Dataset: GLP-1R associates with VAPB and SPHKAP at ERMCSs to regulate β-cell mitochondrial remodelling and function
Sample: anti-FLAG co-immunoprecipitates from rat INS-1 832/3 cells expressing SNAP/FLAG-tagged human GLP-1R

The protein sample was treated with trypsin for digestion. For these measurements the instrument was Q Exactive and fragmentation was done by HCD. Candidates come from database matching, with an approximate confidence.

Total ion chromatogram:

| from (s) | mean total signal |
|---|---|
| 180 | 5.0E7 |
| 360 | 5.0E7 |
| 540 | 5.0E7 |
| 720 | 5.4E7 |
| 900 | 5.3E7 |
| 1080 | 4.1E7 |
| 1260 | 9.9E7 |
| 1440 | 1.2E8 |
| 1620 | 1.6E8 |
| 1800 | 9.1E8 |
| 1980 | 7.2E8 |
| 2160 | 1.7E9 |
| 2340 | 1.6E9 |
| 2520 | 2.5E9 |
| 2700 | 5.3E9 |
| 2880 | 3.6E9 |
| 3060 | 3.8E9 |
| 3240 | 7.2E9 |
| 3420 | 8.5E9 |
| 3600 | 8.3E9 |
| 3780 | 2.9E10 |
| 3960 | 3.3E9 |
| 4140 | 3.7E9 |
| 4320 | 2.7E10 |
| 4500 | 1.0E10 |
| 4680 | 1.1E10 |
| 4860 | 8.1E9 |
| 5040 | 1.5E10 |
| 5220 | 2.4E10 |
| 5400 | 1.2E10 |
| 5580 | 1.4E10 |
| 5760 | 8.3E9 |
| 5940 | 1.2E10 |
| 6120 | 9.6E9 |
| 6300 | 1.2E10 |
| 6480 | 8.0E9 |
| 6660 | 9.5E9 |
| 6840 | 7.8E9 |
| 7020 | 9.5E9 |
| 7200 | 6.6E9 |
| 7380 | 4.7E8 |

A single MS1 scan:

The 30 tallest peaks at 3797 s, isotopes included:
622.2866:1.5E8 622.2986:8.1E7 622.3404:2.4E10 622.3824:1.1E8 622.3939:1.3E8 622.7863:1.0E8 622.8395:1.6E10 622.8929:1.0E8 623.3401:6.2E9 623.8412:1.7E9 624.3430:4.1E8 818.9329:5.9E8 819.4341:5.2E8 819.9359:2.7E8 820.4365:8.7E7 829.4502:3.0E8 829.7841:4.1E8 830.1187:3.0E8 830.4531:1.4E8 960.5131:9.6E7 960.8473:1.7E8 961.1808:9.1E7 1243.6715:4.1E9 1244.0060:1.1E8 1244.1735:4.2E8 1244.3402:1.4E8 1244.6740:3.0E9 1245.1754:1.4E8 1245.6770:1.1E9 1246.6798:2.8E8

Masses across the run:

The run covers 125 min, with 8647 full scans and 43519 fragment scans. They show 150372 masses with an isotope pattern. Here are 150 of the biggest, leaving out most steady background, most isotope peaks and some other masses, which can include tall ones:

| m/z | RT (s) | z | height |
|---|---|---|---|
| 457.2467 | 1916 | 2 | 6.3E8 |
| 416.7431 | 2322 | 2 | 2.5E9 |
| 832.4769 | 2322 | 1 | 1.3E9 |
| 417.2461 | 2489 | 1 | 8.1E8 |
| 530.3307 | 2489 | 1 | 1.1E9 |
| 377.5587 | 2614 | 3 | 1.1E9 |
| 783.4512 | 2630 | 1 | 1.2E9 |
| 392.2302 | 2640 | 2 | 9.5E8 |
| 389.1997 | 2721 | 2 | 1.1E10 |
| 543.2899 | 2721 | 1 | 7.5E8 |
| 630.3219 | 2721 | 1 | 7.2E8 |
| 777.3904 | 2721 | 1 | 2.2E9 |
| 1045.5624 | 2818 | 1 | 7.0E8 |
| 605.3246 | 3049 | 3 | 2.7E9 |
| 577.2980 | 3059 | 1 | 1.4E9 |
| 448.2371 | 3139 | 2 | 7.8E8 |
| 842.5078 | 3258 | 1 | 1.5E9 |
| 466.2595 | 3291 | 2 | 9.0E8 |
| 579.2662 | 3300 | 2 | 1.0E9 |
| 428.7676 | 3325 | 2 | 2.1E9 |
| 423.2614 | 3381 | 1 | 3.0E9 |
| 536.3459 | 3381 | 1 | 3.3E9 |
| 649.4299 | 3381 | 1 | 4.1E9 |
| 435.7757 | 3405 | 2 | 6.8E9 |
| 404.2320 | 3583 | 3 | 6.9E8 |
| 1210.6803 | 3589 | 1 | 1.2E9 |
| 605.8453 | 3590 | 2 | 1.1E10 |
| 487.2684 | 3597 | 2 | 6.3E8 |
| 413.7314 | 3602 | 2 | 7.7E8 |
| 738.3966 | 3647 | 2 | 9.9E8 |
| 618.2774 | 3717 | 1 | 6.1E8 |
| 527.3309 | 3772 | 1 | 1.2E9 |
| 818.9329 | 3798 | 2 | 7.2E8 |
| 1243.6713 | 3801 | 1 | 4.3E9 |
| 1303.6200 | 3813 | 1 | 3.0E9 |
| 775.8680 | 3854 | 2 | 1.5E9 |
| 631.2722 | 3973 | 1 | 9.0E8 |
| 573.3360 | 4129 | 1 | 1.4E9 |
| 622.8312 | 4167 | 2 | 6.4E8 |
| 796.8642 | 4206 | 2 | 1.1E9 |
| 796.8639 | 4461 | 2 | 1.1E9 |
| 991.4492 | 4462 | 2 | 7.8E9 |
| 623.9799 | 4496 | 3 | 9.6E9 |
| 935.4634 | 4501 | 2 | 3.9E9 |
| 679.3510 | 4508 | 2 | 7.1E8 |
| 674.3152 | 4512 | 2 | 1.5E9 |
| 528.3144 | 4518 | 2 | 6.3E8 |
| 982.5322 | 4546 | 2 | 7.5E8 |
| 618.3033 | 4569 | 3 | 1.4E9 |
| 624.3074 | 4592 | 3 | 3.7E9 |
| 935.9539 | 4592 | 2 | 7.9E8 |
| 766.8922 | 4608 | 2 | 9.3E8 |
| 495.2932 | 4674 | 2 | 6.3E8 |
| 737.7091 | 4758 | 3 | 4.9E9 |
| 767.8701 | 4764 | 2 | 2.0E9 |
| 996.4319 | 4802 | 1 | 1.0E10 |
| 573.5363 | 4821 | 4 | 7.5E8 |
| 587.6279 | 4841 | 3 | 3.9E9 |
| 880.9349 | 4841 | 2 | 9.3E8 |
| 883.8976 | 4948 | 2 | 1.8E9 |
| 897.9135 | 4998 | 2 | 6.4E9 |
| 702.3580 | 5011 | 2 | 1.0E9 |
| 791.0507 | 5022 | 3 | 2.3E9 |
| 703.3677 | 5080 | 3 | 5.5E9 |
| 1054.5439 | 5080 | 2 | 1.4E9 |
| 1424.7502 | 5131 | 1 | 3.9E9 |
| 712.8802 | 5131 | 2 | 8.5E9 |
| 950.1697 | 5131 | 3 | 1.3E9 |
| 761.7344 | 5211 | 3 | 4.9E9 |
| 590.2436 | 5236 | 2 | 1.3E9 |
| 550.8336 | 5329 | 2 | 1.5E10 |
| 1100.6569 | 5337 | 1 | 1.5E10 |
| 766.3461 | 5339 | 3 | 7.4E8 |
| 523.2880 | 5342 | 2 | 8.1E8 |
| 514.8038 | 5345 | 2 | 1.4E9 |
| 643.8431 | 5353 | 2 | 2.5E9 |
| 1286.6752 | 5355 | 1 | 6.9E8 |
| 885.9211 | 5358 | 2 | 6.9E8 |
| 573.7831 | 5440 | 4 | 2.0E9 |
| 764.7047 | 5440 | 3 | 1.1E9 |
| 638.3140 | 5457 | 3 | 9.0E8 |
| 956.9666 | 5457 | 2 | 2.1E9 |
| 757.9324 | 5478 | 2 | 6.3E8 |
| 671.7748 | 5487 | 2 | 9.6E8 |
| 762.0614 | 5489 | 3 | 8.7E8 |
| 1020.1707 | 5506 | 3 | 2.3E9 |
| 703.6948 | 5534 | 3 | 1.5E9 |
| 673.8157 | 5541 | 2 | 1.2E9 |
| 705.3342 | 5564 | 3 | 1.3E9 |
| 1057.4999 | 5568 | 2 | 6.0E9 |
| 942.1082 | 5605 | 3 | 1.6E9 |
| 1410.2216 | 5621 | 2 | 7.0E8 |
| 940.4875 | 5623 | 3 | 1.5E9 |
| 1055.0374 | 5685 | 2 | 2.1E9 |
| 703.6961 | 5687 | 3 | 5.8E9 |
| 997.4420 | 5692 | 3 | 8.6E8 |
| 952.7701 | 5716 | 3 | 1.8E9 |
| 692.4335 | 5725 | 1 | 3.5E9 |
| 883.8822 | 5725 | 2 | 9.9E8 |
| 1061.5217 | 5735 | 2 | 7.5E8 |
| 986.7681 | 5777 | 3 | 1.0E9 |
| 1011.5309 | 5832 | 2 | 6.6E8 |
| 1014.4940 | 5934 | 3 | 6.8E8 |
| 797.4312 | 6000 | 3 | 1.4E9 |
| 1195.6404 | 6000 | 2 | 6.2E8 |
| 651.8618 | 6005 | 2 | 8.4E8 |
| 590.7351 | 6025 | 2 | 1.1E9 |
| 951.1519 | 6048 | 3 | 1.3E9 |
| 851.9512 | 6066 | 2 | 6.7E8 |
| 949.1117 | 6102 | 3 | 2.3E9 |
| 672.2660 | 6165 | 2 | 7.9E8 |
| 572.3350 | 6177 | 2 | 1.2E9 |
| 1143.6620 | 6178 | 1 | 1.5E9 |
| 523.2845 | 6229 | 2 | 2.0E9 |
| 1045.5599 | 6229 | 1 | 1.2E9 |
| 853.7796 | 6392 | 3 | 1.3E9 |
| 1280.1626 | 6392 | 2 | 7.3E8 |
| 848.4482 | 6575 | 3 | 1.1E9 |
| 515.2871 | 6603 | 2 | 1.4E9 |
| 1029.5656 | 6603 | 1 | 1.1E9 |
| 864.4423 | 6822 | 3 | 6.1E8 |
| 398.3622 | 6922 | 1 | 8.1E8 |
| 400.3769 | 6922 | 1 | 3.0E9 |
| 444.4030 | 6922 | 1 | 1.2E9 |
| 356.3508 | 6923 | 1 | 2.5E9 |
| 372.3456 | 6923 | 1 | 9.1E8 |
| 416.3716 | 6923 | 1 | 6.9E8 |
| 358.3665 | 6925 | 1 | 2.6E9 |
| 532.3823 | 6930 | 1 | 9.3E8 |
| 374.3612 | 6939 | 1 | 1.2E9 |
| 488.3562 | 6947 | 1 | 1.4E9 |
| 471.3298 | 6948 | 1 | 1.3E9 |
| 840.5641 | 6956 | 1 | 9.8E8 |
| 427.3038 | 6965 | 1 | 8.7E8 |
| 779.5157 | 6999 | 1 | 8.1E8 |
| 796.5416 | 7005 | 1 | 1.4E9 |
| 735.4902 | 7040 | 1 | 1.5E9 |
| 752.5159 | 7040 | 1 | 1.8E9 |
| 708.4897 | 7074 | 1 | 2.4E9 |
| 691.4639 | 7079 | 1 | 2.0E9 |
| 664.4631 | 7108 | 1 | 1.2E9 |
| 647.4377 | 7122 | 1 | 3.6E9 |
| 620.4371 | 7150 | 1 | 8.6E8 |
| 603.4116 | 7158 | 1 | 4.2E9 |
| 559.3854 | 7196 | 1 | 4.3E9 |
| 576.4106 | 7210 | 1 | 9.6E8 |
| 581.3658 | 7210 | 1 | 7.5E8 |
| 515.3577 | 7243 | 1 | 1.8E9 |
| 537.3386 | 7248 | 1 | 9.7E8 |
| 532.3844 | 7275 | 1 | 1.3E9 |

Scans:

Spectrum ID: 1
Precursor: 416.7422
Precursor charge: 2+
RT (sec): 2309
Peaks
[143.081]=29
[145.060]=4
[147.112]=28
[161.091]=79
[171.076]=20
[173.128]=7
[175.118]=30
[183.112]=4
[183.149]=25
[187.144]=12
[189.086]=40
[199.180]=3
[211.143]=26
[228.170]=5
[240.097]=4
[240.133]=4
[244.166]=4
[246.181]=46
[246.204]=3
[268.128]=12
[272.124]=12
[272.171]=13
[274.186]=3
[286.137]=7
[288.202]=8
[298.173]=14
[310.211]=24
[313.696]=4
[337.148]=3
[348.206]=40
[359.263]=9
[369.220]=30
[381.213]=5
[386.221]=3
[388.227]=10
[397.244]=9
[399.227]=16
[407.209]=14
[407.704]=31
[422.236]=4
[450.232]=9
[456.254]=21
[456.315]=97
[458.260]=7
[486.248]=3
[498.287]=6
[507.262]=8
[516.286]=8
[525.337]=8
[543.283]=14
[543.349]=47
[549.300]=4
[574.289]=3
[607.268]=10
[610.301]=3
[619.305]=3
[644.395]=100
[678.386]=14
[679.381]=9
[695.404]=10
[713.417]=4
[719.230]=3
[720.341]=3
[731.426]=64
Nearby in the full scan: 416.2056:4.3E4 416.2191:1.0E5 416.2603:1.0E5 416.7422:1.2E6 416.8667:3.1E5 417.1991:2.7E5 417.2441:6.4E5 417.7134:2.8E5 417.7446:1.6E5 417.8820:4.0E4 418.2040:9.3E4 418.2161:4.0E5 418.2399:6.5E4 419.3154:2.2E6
Fragment ions: 147.112 [y1]; 161.091 [a2]; 171.076 [b2-H2O]; 183.149 [int PI-CO]; 189.086 [b2]; 211.143 [int PI]; 228.170 [y2-H2O]; 246.181 [y2]; 268.128 [int TSP-H2O]; 272.124 [b3-H2O]; 286.137 [int TSP]; 298.173 [int SPI]; 310.211 [int PIV]; 313.696 [y6-H2O²⁺]; 359.263 [y3]; 397.244 [int SPIV]; 456.315 [y4]; 525.337 [y5-H2O]; 543.349 [y5]; 644.395 [y6]; 713.417 [y7-H2O]; 731.426 [y7]
Likeliest peptide: TSTSPIVK (99%)

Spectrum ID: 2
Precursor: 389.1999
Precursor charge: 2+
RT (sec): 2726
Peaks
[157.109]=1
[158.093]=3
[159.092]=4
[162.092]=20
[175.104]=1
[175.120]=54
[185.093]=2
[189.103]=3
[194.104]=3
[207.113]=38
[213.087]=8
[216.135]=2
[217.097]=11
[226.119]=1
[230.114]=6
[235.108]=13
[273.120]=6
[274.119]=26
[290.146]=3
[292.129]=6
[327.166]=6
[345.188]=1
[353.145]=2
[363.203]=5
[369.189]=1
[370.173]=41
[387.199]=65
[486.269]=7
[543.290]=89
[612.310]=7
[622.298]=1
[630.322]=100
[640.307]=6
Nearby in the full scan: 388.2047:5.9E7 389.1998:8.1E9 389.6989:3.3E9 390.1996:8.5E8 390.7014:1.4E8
Fragment ions: 157.109 [y1-H2O]; 158.093 [y1-NH3]; 175.120 [y1]; 185.093 [int PD-CO]; 207.113 [a2]; 213.087 [int PD]; 217.097 [b2-H2O]; 235.108 [b2]; 273.120 [y2-NH3]; 274.119 [b3-H2O]; 290.146 [y2]; 292.129 [b3]; 369.189 [y3-H2O]; 370.173 [y3-NH3]; 387.199 [y3]; 486.269 [y4]; 543.290 [y5]; 612.310 [y6-H2O]; 630.322 [y6]
Likeliest peptide: FSGVPDR (99%)

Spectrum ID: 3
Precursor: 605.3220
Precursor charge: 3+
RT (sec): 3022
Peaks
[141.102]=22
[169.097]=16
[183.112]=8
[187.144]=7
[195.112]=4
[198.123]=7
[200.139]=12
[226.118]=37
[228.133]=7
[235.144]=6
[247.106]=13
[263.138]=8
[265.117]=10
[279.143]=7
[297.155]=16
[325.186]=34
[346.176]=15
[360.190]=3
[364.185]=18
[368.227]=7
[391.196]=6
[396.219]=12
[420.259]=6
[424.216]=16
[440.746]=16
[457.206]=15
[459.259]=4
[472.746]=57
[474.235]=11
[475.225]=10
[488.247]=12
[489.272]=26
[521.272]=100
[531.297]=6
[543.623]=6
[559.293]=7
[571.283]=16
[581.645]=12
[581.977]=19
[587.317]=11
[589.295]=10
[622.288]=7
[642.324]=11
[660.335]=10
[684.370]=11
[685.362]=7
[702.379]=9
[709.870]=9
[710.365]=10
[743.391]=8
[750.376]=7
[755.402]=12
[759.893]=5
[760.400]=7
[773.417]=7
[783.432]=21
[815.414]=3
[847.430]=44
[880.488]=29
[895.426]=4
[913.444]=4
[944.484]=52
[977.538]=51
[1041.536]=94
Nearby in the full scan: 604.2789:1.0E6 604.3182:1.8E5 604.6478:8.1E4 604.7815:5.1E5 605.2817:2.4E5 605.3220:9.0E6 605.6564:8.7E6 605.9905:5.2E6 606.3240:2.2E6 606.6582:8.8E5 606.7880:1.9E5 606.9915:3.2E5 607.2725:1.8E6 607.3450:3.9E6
Fragment ions: 141.102 [a2]; 169.097 [b2]; 195.112 [int PP]; 198.123 [int PQ-CO]; 200.139 [y2-H2O]; 226.118 [int PQ]; 228.133 [int QV]; 235.144 [int VY-CO]; 247.106 [int YT-H2O]; 263.138 [int VY]; 265.117 [int YT]; 279.143 [b3-H2O]; 297.155 [b3]; 325.186 [int PQV]; 346.176 [int VYT-H2O]; 364.185 [int VYT]; 368.227 [a4]; 391.196 [int QVY]; 396.219 [b4]; 420.259 [int PPPK]; 424.216 [y7²⁺]; 440.746 [y8-CH4SO²⁺]; 472.746 [y8²⁺]; 488.247 [int PQVY]; 489.272 [y9-CH4SO²⁺]; 521.272 [y9²⁺]; 581.645 [y15³⁺]; 581.977 [y15³⁺ iso1]; 589.295 [int PQVYT]; 622.288 [y5]; 642.324 [b6-H2O]; 660.335 [b6]; 702.379 [int PQVYTI]; 709.870 [y12²⁺]; 710.365 [y12²⁺ iso1]; 750.376 [y6]; 755.402 [b7-H2O]; 773.417 [b7]; 783.432 [y7-CH4SO]; 847.430 [y7]; 880.488 [y8-CH4SO]; 944.484 [y8]; 977.538 [y9-CH4SO]; 1041.536 [y9]
Likeliest peptide: APQVYTIPPPKEQM[+15.9949]AK (99%)

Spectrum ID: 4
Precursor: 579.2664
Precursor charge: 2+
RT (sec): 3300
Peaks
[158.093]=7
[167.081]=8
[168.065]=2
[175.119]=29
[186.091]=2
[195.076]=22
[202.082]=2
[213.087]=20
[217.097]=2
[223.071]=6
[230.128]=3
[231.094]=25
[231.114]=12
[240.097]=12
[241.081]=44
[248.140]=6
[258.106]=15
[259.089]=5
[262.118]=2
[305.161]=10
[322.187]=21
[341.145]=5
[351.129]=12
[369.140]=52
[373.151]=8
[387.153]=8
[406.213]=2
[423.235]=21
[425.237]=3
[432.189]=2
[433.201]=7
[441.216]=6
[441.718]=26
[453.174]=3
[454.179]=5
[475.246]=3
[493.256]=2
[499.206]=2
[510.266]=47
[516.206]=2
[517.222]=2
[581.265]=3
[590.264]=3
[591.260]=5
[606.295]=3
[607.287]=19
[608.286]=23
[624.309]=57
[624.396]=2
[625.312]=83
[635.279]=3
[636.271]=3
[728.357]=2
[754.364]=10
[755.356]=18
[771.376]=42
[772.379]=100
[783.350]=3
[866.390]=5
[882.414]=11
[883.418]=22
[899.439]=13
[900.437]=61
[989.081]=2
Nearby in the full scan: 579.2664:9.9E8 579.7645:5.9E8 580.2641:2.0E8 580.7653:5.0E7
Fragment ions: 158.093 [y1-NH3]; 175.119 [y1]; 202.082 [int NS]; 240.097 [int EQ-H2O]; 241.081 [b2-H2O]; 258.106 [int EQ]; 259.089 [b2]; 262.118 [int FN]; 305.161 [y2-NH3]; 322.187 [y2]; 369.140 [b3-H2O]; 387.153 [b3]; 423.235 [y3]; 441.216 [y7-H2O²⁺]; 510.266 [y4]; 516.206 [b4-H2O]; 606.295 [y5-H2O]; 607.287 [y5-NH3]; 624.309 [y5]; 771.376 [y6]; 882.414 [y7-NH3]; 899.439 [y7]
Likeliest peptide: EEQFNSTFR (99%)

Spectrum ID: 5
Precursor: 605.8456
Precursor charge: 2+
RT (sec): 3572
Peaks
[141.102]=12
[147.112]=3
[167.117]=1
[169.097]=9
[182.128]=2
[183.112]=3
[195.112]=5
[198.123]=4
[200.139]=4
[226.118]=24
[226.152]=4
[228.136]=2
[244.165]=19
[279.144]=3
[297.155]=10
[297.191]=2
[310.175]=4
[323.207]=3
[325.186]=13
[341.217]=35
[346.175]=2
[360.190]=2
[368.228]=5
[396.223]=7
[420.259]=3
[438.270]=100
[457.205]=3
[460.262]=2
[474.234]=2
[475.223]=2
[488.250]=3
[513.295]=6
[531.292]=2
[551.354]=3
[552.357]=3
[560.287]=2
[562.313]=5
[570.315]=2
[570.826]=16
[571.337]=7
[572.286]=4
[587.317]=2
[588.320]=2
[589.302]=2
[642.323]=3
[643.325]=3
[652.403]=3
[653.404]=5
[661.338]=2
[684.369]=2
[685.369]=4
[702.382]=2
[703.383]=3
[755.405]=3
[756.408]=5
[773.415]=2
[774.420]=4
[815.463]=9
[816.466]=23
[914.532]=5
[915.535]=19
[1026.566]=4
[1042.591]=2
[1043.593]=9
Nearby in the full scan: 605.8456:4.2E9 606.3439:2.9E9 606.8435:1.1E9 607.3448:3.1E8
Relative to scan 3, this peptide measures about 603.27 Da lighter. Shared peaks include scan 3's b2, b3, b4 and b7. Moved by the same mass: that scan's y6 to 147.112 (y1 here), y7 to 244.165 (y2 here), y8 to 341.217 (y3 here), y9 to 438.270 (y4 here).
Fragment ions: 141.102 [a2]; 147.112 [y1]; 167.117 [int PP-CO]; 169.097 [b2]; 195.112 [int PP]; 198.123 [int PQ-CO]; 200.139 [int QV-CO]; 226.118 [int PQ]; 228.136 [int QV]; 244.165 [y2]; 279.144 [b3-H2O]; 297.155 [b3]; 323.207 [y3-H2O]; 325.186 [int PQV]; 341.217 [y3]; 368.228 [a4]; 396.223 [b4]; 420.259 [y4-H2O]; 438.270 [y4]; 488.250 [int PQVY]; 551.354 [y5]; 642.323 [b6-H2O]; 652.403 [y6]; 702.382 [int PQVYTI]; 755.405 [b7-H2O]; 773.415 [b7]; 815.463 [y7]; 914.532 [y8]; 1042.591 [y9]
Likeliest peptide: APQVYTIPPPK (99%)

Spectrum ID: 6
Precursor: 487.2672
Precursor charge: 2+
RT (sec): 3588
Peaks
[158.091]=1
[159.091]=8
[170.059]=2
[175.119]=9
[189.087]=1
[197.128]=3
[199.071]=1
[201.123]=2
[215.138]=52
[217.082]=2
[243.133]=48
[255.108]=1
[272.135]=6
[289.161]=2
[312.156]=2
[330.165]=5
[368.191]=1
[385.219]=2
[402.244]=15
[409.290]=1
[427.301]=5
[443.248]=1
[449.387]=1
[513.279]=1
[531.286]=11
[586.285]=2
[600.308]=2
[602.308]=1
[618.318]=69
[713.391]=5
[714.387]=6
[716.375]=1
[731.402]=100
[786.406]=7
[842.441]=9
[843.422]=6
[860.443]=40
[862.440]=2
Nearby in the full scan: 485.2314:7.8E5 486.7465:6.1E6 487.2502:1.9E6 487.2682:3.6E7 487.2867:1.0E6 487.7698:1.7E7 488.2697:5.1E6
Fragment ions: 158.091 [y1-NH3]; 175.119 [y1]; 189.087 [int SE-CO]; 199.071 [int SE-H2O]; 201.123 [int IS]; 215.138 [a2]; 217.082 [int SE]; 243.133 [b2]; 272.135 [y2-NH3]; 289.161 [y2]; 312.156 [int EIS-H2O]; 330.165 [int EIS]; 385.219 [y3-NH3]; 402.244 [y3]; 443.248 [b4]; 513.279 [y4-H2O]; 531.286 [y4]; 600.308 [y5-H2O]; 618.318 [y5]; 713.391 [y6-H2O]; 731.402 [y6]; 842.441 [y7-H2O]; 843.422 [y7-NH3]; 860.443 [y7]
Likeliest peptide: IEISELNR (99%)

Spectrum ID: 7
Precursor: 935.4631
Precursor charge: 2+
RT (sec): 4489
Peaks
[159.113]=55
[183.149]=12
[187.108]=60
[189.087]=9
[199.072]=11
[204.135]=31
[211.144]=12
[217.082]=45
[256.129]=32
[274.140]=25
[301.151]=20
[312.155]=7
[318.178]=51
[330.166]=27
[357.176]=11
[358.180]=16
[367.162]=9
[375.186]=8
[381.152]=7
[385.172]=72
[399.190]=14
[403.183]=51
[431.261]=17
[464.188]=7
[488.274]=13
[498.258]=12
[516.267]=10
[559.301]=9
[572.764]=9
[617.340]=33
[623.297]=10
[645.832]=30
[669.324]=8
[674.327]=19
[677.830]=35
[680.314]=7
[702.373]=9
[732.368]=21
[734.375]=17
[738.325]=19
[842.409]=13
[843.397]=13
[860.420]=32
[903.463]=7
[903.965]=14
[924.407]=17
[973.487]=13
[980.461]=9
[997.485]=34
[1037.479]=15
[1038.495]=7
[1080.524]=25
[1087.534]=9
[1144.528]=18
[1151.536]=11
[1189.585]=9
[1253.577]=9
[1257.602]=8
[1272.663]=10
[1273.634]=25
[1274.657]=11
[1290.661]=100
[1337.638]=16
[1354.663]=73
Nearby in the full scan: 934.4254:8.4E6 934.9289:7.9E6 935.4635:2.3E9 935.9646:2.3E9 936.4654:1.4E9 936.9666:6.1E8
Fragment ions: 159.113 [a2]; 183.149 [int LP-CO]; 187.108 [b2]; 189.087 [int SE-CO]; 199.072 [int SE-H2O]; 204.135 [y2]; 211.144 [int LP]; 217.082 [int SE]; 256.129 [b3-H2O]; 274.140 [b3]; 301.151 [y3-NH3]; 312.155 [int SEL-H2O]; 318.178 [y3]; 330.166 [int SEL]; 358.180 [int PIM[+15.9949]]; 375.186 [a4]; 381.152 [int HQD]; 385.172 [b4-H2O]; 403.183 [b4]; 431.261 [y4]; 488.274 [a5]; 498.258 [b5-H2O]; 516.267 [b5]; 572.764 [y9²⁺]; 617.340 [y5]; 623.297 [int PIM[+15.9949]HQ]; 645.832 [y11-CH4SO²⁺]; 669.324 [y11-NH3²⁺]; 677.830 [y11²⁺]; 702.373 [y12-CH4SO²⁺]; 732.368 [y6]; 734.375 [y12²⁺]; 738.325 [int PIM[+15.9949]HQD]; 842.409 [y14²⁺]; 843.397 [y7-NH3]; 860.420 [y7]; 903.463 [p-CH4SO²⁺]; 903.965 [p-CH4SO²⁺ iso1]; 980.461 [y8-NH3]; 997.485 [y8]; 1080.524 [y9-CH4SO]; 1144.528 [y9]; 1189.585 [b11-CH4SO]; 1253.577 [b11]; 1257.602 [y10]; 1290.661 [y11-CH4SO]; 1337.638 [y11-NH3]; 1354.663 [y11]
Likeliest peptide: SVSELPIM[+15.9949]HQDWLNGK (99%)

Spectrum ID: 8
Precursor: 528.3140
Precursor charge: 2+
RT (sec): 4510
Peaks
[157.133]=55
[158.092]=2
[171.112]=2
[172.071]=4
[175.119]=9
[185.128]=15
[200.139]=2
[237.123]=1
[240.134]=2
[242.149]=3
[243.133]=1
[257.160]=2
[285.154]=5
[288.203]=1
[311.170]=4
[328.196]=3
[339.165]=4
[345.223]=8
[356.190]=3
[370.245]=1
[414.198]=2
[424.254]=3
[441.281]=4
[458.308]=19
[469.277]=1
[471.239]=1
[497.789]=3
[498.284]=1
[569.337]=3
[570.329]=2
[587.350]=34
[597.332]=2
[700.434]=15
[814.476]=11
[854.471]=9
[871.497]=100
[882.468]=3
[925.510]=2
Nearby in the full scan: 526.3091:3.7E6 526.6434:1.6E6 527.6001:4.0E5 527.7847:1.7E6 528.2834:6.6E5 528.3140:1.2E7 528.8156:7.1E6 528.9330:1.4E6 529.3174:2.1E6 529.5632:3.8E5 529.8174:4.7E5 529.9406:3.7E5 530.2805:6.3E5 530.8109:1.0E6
Fragment ions: 157.133 [a2]; 158.092 [y1-NH3]; 171.112 [int IG]; 172.071 [int GN]; 175.119 [y1]; 185.128 [b2]; 242.149 [b3]; 243.133 [int IE]; 285.154 [int IGN]; 288.203 [y2]; 328.196 [y3-NH3]; 339.165 [b4-NH3]; 345.223 [y3]; 356.190 [b4]; 414.198 [int GNIE]; 441.281 [y4-NH3]; 458.308 [y4]; 469.277 [b5]; 569.337 [y5-H2O]; 587.350 [y5]; 700.434 [y6]; 814.476 [y7]; 854.471 [y8-NH3]; 871.497 [y8]
Likeliest peptide: AIGNIELGIR (99%)

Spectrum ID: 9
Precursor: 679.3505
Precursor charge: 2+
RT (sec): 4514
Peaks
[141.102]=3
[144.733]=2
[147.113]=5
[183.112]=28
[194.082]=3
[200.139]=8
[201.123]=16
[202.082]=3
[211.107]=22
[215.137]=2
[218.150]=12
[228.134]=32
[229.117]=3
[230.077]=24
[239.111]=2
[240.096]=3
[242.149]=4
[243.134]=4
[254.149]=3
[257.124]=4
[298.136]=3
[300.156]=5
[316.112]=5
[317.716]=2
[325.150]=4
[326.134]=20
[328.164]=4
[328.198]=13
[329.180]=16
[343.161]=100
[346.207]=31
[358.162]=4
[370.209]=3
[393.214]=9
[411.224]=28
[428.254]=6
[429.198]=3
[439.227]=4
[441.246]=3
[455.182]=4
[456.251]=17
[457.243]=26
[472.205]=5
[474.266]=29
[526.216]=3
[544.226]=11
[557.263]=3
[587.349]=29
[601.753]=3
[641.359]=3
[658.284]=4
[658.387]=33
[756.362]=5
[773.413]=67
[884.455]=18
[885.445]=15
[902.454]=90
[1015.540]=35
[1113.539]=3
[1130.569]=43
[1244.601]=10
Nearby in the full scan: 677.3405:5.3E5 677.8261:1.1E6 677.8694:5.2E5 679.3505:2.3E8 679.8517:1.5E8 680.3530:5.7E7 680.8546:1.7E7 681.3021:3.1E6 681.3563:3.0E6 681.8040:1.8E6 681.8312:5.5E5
Fragment ions: 147.113 [y1]; 200.139 [a2]; 201.123 [y2-NH3]; 202.082 [int ND-CO]; 211.107 [b2-NH3]; 215.137 [int LE-CO]; 218.150 [y2]; 228.134 [b2]; 229.117 [int DL]; 230.077 [int ND]; 242.149 [int LQ]; 243.134 [int LE]; 257.124 [int QQ]; 300.156 [int DAL]; 316.112 [int EDA]; 325.150 [b3-H2O]; 326.134 [b3-NH3]; 328.164 [int QQA]; 328.198 [y3-H2O]; 329.180 [y3-NH3]; 343.161 [b3]; 346.207 [y3]; 358.162 [int DLE]; 370.209 [int LQQ]; 429.198 [int LEDA]; 441.246 [int ALQQ]; 457.243 [y4-NH3]; 472.205 [int NDLE]; 474.266 [y4]; 587.349 [y5]; 641.359 [y6-NH3]; 658.387 [y6]; 773.413 [y7]; 902.454 [y8]; 1015.540 [y9]; 1113.539 [y10-NH3]; 1130.569 [y10]; 1244.601 [y11]
Likeliest peptide: LNDLEDALQQAK (99%)

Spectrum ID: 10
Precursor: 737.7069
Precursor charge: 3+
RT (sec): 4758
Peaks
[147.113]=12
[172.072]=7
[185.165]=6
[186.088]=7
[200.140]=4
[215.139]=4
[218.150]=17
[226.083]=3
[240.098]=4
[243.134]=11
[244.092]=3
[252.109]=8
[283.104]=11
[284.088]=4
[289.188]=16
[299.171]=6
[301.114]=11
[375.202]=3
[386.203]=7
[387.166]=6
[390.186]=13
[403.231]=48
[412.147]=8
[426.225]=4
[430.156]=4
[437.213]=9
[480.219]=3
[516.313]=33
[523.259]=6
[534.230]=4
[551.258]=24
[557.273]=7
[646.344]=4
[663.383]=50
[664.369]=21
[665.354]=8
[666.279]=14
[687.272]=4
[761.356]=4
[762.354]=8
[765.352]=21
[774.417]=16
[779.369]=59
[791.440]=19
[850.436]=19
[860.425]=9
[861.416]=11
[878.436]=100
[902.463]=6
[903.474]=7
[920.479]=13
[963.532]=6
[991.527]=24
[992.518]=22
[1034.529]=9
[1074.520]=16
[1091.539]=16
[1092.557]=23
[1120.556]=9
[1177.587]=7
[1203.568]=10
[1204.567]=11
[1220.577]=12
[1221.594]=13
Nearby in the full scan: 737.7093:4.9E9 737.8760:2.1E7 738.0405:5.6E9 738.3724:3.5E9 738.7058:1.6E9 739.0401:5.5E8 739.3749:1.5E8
Fragment ions: 147.113 [y1]; 172.072 [int GN]; 186.088 [int NA]; 200.140 [y2-H2O]; 215.139 [int LE-CO]; 218.150 [y2]; 226.083 [int NE-H2O]; 243.134 [int LE]; 244.092 [int NE]; 252.109 [int HN]; 283.104 [int EGN-H2O]; 289.188 [y3]; 299.171 [int INA]; 301.114 [int EGN]; 375.202 [int FIN]; 386.203 [y4-NH3]; 390.186 [b7²⁺]; 403.231 [y4]; 430.156 [int EGNE]; 437.213 [b4]; 480.219 [int HNID]; 516.313 [y5]; 523.259 [a5]; 534.230 [b5-NH3]; 551.258 [b5]; 663.383 [y6]; 761.356 [b7-H2O]; 774.417 [y7-NH3]; 779.369 [b7]; 791.440 [y7]; 860.425 [b8-H2O]; 861.416 [b8-NH3]; 878.436 [b8]; 920.479 [y8]; 963.532 [a9]; 991.527 [b9]; 1034.529 [y9]; 1074.520 [y10-NH3]; 1091.539 [y10]; 1120.556 [b10]; 1177.587 [b11]; 1203.568 [y11-NH3]; 1204.567 [y11-NH3 iso1]
Likeliest peptide: LGEHNIDVLEGNEQFINAAK (99%)

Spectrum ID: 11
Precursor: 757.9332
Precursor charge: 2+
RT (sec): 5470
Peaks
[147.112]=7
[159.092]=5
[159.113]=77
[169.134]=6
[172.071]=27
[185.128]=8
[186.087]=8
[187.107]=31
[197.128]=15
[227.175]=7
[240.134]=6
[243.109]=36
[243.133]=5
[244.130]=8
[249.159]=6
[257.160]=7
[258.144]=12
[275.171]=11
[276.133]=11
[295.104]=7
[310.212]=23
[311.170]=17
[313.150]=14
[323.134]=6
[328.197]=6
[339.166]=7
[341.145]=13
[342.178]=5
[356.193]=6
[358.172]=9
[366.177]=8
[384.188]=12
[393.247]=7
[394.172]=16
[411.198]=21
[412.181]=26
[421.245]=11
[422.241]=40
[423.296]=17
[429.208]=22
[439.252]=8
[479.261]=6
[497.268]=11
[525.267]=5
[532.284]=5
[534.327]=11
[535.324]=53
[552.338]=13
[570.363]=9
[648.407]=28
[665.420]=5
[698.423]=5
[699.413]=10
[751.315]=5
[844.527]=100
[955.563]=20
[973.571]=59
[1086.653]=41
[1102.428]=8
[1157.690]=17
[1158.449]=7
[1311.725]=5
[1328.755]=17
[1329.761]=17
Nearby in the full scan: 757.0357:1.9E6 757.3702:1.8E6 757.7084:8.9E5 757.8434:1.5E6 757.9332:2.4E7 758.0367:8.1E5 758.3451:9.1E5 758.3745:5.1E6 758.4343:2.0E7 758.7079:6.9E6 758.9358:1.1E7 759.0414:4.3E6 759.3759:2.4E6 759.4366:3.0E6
Fragment ions: 147.112 [y1]; 159.113 [a2]; 169.134 [int PV-CO]; 172.071 [int GN]; 185.128 [int AI]; 186.087 [int NA]; 187.107 [b2]; 197.128 [int PV]; 227.175 [int IL]; 243.109 [int GNA]; 243.133 [int IE]; 244.130 [b3]; 257.160 [y2-H2O]; 258.144 [y2-NH3]; 275.171 [y2]; 276.133 [int FQ]; 310.212 [int PVI]; 341.145 [b4-NH3]; 342.178 [int VGNA]; 356.193 [int GNAI]; 358.172 [b4]; 411.198 [b5-H2O]; 412.181 [b5-NH3]; 422.241 [y3]; 423.296 [int PVIL]; 429.208 [b5]; 439.252 [int IEPV]; 525.267 [b6-NH3]; 535.324 [y4]; 570.363 [int PVILF]; 648.407 [y5]; 698.423 [int PVILFQ]; 844.527 [y7]; 955.563 [y8-H2O]; 973.571 [y8]; 1086.653 [y9]; 1157.690 [y10]; 1311.725 [y12-NH3]; 1328.755 [y12]; 1329.761 [y12 iso1]
Likeliest peptide: SVGNAIEPVILFQK (99%)

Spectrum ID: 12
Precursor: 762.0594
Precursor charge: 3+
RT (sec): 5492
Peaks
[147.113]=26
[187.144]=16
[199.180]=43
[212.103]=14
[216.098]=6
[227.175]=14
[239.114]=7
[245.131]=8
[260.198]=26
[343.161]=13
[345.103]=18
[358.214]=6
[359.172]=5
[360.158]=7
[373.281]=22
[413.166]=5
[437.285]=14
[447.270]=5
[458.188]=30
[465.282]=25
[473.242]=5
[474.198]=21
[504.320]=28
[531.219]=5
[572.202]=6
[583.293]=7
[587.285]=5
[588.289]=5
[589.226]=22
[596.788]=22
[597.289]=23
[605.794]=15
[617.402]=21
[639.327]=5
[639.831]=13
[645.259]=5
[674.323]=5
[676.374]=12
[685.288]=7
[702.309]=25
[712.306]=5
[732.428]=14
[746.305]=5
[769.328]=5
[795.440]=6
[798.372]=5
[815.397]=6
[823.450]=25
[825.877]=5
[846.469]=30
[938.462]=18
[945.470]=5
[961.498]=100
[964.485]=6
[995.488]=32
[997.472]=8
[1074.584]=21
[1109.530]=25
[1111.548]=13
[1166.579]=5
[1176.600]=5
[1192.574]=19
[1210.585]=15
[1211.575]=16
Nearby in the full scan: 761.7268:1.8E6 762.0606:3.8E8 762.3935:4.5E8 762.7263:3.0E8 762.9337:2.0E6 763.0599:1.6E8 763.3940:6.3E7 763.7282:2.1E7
Fragment ions: 147.113 [y1]; 187.144 [y3²⁺]; 199.180 [a2]; 212.103 [int PN]; 216.098 [int NT]; 227.175 [b2]; 239.114 [int TH]; 245.131 [int IM]; 260.198 [y2]; 343.161 [int LDN]; 345.103 [int DND]; 358.214 [int IML]; 359.172 [int PNF]; 360.158 [int DIM]; 373.281 [y3]; 437.285 [a4]; 447.270 [b4-H2O]; 458.188 [int LDND]; 465.282 [b4]; 473.242 [int DIML]; 474.198 [int PNFN[+0.9840]]; 504.320 [y4]; 531.219 [int PNFN[+0.9840]G]; 596.788 [b11-H2O²⁺]; 597.289 [b11-NH3²⁺]; 605.794 [b11²⁺]; 617.402 [y5]; 645.259 [int PNFN[+0.9840]GN]; 676.374 [b6]; 732.428 [y6]; 823.450 [b7]; 825.877 [b15-NH3²⁺]; 846.469 [y7]; 938.462 [b8]; 961.498 [y8]; 995.488 [b9]; 1074.584 [y9]; 1109.530 [b10]; 1192.574 [b11-H2O]; 1210.585 [b11]
Likeliest peptide: IITHPNFN[+0.9840]GNTLDNDIMLIK (98%)

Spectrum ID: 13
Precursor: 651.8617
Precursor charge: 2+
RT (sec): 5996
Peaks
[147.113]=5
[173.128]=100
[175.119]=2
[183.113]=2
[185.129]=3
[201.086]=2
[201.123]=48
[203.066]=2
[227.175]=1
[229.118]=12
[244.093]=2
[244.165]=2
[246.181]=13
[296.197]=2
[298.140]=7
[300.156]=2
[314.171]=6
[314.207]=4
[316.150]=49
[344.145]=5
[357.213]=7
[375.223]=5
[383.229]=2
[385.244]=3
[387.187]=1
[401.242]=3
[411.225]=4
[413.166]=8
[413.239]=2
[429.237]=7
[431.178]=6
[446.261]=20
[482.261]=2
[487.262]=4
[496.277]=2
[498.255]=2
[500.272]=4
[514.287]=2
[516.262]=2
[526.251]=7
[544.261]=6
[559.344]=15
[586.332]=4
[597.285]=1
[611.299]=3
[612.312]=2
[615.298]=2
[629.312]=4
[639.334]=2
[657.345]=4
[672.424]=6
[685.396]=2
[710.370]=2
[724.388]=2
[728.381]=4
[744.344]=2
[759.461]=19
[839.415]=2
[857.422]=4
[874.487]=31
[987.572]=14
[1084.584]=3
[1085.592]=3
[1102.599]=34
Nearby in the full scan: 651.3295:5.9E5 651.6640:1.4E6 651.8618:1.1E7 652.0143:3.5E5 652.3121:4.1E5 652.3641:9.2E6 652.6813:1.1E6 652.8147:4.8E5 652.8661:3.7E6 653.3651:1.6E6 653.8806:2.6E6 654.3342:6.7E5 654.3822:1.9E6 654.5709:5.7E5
Fragment ions: 147.113 [y1]; 173.128 [a2]; 183.113 [b2-H2O]; 185.129 [int IA]; 201.086 [int AE]; 201.123 [b2]; 203.066 [int DS]; 227.175 [int II]; 229.118 [int LD]; 246.181 [y2]; 296.197 [int SII-H2O]; 298.140 [b3-H2O]; 300.156 [int AEV]; 314.171 [int IAE]; 314.207 [int SII]; 316.150 [b3]; 344.145 [int DLD]; 357.213 [y3-H2O]; 375.223 [y3]; 385.244 [int SIIA]; 401.242 [a4]; 411.225 [b4-H2O]; 413.239 [int IAEV]; 429.237 [b4]; 431.178 [int DLDS]; 446.261 [y4]; 516.262 [a5]; 526.251 [b5-H2O]; 544.261 [b5]; 559.344 [y5]; 672.424 [y6]; 759.461 [y7]; 874.487 [y8]; 987.572 [y9]; 1084.584 [y10-H2O]; 1085.592 [y10-H2O iso1]; 1102.599 [y10]
Likeliest peptide: SLDLDSIIAEVK (99%)

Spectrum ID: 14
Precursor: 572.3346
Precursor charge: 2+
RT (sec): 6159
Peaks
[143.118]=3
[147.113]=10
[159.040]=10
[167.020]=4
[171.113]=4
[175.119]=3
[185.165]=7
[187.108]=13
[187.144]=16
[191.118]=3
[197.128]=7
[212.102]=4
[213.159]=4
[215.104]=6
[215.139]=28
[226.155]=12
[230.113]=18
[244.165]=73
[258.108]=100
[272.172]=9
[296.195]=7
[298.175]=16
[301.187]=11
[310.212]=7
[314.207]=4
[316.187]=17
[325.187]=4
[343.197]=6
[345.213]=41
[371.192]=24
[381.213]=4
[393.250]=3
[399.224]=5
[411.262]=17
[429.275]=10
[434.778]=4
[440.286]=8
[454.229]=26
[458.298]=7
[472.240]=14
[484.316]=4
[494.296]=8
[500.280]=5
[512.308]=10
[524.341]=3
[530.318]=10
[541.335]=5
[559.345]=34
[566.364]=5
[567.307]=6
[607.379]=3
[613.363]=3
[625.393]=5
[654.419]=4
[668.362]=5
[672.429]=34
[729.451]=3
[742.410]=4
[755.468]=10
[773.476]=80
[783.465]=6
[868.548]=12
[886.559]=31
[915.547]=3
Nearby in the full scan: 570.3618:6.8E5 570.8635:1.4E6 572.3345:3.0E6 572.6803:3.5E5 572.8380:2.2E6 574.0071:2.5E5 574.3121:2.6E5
Fragment ions: 147.113 [y1]; 159.040 [b1]; 185.165 [int VL-CO]; 187.144 [int LT-CO]; 197.128 [int LT-H2O]; 213.159 [int VL]; 215.139 [int LT]; 226.155 [y2-H2O]; 230.113 [a2]; 244.165 [y2]; 258.108 [b2]; 296.195 [int VLT-H2O]; 298.175 [int TIT-H2O]; 314.207 [int VLT]; 316.187 [int TIT]; 343.197 [a3]; 345.213 [y3]; 371.192 [b3]; 434.778 [y8-H2O²⁺]; 440.286 [y4-H2O]; 454.229 [b4-H2O]; 458.298 [y4]; 472.240 [b4]; 484.316 [y9-H2O²⁺]; 541.335 [y5-H2O]; 559.345 [y5]; 567.307 [b5-H2O]; 654.419 [y6-H2O]; 668.362 [b6-H2O]; 672.429 [y6]; 755.468 [y7-H2O]; 773.476 [y7]; 868.548 [y8-H2O]; 886.559 [y8]
Likeliest peptide: [+43.0058]-DVLTITLTPK (90%)

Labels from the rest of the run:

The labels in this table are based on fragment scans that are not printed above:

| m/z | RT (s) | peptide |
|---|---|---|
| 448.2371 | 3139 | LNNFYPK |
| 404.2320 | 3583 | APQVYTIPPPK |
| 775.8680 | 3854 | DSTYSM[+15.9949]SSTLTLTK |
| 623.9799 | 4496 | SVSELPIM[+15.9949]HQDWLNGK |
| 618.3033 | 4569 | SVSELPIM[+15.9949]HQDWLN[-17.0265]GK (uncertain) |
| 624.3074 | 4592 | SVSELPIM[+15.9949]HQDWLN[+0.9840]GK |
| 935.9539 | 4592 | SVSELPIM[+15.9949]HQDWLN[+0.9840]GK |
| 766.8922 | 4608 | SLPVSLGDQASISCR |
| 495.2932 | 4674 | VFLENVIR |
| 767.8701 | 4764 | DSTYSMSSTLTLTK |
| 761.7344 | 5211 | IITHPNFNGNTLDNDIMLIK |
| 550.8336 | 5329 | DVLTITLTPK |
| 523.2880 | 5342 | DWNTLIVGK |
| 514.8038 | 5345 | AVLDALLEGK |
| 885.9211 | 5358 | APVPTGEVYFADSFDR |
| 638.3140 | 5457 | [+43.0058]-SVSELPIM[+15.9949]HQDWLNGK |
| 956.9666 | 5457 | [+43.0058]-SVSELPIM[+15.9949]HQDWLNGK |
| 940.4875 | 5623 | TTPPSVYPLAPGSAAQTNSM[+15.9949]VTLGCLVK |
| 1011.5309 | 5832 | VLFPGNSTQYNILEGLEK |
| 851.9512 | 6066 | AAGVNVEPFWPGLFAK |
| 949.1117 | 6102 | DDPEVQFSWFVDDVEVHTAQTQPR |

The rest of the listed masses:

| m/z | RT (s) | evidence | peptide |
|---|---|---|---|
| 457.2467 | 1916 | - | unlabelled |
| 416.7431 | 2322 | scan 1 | TSTSPIVK |
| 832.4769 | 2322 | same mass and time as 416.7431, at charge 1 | TSTSPIVK |
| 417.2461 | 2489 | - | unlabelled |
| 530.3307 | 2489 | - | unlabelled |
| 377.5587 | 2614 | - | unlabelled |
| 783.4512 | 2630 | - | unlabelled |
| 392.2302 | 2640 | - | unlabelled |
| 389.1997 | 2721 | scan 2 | FSGVPDR |
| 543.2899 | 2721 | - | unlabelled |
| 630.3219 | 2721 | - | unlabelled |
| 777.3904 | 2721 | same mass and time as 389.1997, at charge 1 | FSGVPDR |
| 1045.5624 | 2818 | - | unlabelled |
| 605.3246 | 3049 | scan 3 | APQVYTIPPPKEQM[+15.9949]AK |
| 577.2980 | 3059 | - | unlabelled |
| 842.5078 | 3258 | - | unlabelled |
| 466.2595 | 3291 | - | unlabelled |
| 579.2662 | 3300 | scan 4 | EEQFNSTFR |
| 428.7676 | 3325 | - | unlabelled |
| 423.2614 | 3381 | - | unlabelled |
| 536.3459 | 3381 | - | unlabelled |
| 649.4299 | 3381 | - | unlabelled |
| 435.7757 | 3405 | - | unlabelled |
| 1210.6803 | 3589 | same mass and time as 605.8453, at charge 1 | APQVYTIPPPK |
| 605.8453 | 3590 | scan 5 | APQVYTIPPPK |
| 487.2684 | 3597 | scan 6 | IEISELNR |
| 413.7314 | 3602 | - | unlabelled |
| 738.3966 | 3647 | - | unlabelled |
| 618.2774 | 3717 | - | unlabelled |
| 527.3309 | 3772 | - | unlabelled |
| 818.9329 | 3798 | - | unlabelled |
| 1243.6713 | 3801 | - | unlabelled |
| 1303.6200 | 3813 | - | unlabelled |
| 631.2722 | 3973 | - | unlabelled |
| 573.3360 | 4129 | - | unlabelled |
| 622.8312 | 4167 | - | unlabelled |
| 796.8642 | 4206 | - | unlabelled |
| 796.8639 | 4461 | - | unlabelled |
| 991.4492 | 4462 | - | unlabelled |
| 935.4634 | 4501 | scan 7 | SVSELPIM[+15.9949]HQDWLNGK |
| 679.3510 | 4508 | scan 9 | LNDLEDALQQAK |
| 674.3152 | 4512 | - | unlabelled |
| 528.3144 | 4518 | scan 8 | AIGNIELGIR |
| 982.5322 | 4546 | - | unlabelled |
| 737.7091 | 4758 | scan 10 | LGEHNIDVLEGNEQFINAAK |
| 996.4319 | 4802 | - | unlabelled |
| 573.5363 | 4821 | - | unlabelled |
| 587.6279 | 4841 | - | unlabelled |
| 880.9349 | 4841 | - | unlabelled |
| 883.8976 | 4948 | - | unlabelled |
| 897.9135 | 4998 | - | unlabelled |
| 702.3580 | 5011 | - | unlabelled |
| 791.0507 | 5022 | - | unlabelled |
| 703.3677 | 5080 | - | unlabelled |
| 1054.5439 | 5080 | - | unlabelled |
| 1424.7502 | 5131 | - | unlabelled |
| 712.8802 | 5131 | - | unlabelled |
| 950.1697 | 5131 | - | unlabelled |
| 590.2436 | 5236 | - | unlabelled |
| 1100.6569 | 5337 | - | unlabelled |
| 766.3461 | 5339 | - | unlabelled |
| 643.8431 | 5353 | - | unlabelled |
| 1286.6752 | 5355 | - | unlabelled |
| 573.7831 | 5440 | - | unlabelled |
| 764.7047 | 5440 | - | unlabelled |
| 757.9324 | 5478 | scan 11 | SVGNAIEPVILFQK |
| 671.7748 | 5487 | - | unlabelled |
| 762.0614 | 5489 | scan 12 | IITHPNFN[+0.9840]GNTLDNDIMLIK |
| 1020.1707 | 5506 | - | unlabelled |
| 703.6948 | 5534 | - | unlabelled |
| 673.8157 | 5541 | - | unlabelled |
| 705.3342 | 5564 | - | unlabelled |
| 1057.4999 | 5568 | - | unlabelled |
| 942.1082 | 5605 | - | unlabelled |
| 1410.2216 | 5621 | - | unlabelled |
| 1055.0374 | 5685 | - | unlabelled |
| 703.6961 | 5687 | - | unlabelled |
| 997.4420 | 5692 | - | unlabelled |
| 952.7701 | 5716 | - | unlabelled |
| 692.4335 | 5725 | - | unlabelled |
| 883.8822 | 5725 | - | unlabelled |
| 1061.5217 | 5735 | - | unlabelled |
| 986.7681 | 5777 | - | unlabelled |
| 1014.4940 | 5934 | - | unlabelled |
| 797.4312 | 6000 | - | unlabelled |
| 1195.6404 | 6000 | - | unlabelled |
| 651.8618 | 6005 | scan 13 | SLDLDSIIAEVK |
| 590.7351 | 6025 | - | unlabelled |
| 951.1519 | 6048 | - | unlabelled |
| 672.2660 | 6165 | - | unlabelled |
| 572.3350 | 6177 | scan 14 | [+43.0058]-DVLTITLTPK |
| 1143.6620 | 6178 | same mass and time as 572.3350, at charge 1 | [+43.0058]-DVLTITLTPK |
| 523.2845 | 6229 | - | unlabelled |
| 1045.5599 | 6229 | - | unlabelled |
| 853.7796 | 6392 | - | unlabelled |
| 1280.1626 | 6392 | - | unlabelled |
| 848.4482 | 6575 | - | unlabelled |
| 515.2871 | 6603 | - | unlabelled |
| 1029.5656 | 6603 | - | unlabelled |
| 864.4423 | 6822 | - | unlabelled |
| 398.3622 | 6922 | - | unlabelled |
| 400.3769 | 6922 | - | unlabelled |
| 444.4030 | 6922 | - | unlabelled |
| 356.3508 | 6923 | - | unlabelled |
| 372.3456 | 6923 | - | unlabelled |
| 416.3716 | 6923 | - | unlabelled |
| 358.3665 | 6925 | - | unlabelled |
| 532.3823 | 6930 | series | likely a PEG-type polymer or detergent, one of a series 44.026 Da apart in neutral mass |
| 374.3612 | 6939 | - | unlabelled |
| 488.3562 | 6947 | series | likely a PEG-type polymer or detergent, one of a series 44.026 Da apart in neutral mass |
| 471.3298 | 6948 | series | likely a PEG-type polymer or detergent, one of a series 44.026 Da apart in neutral mass |
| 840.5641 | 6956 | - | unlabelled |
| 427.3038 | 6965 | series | likely a PEG-type polymer or detergent, one of a series 44.026 Da apart in neutral mass |
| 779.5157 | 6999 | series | likely a PEG-type polymer or detergent, one of a series 44.026 Da apart in neutral mass |
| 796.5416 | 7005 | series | likely a PEG-type polymer or detergent, one of a series 44.026 Da apart in neutral mass |
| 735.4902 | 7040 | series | likely a PEG-type polymer or detergent, one of a series 44.026 Da apart in neutral mass |
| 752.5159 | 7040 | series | likely a PEG-type polymer or detergent, one of a series 44.026 Da apart in neutral mass |
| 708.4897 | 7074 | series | likely a PEG-type polymer or detergent, one of a series 44.026 Da apart in neutral mass |
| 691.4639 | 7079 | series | likely a PEG-type polymer or detergent, one of a series 44.026 Da apart in neutral mass |
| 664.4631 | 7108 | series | likely a PEG-type polymer or detergent, one of a series 44.026 Da apart in neutral mass |
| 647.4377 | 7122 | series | likely a PEG-type polymer or detergent, one of a series 44.026 Da apart in neutral mass |
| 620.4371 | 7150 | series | likely a PEG-type polymer or detergent, one of a series 44.026 Da apart in neutral mass |
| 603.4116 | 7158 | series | likely a PEG-type polymer or detergent, one of a series 44.026 Da apart in neutral mass |
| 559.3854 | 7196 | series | likely a PEG-type polymer or detergent, one of a series 44.026 Da apart in neutral mass |
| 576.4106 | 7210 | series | likely a PEG-type polymer or detergent, one of a series 44.026 Da apart in neutral mass |
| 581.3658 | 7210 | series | likely a PEG-type polymer or detergent, one of a series 44.026 Da apart in neutral mass |
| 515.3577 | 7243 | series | likely a PEG-type polymer or detergent, one of a series 44.026 Da apart in neutral mass |
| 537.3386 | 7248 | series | likely a PEG-type polymer or detergent, one of a series 44.026 Da apart in neutral mass |
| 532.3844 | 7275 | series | likely a PEG-type polymer or detergent, one of a series 44.026 Da apart in neutral mass |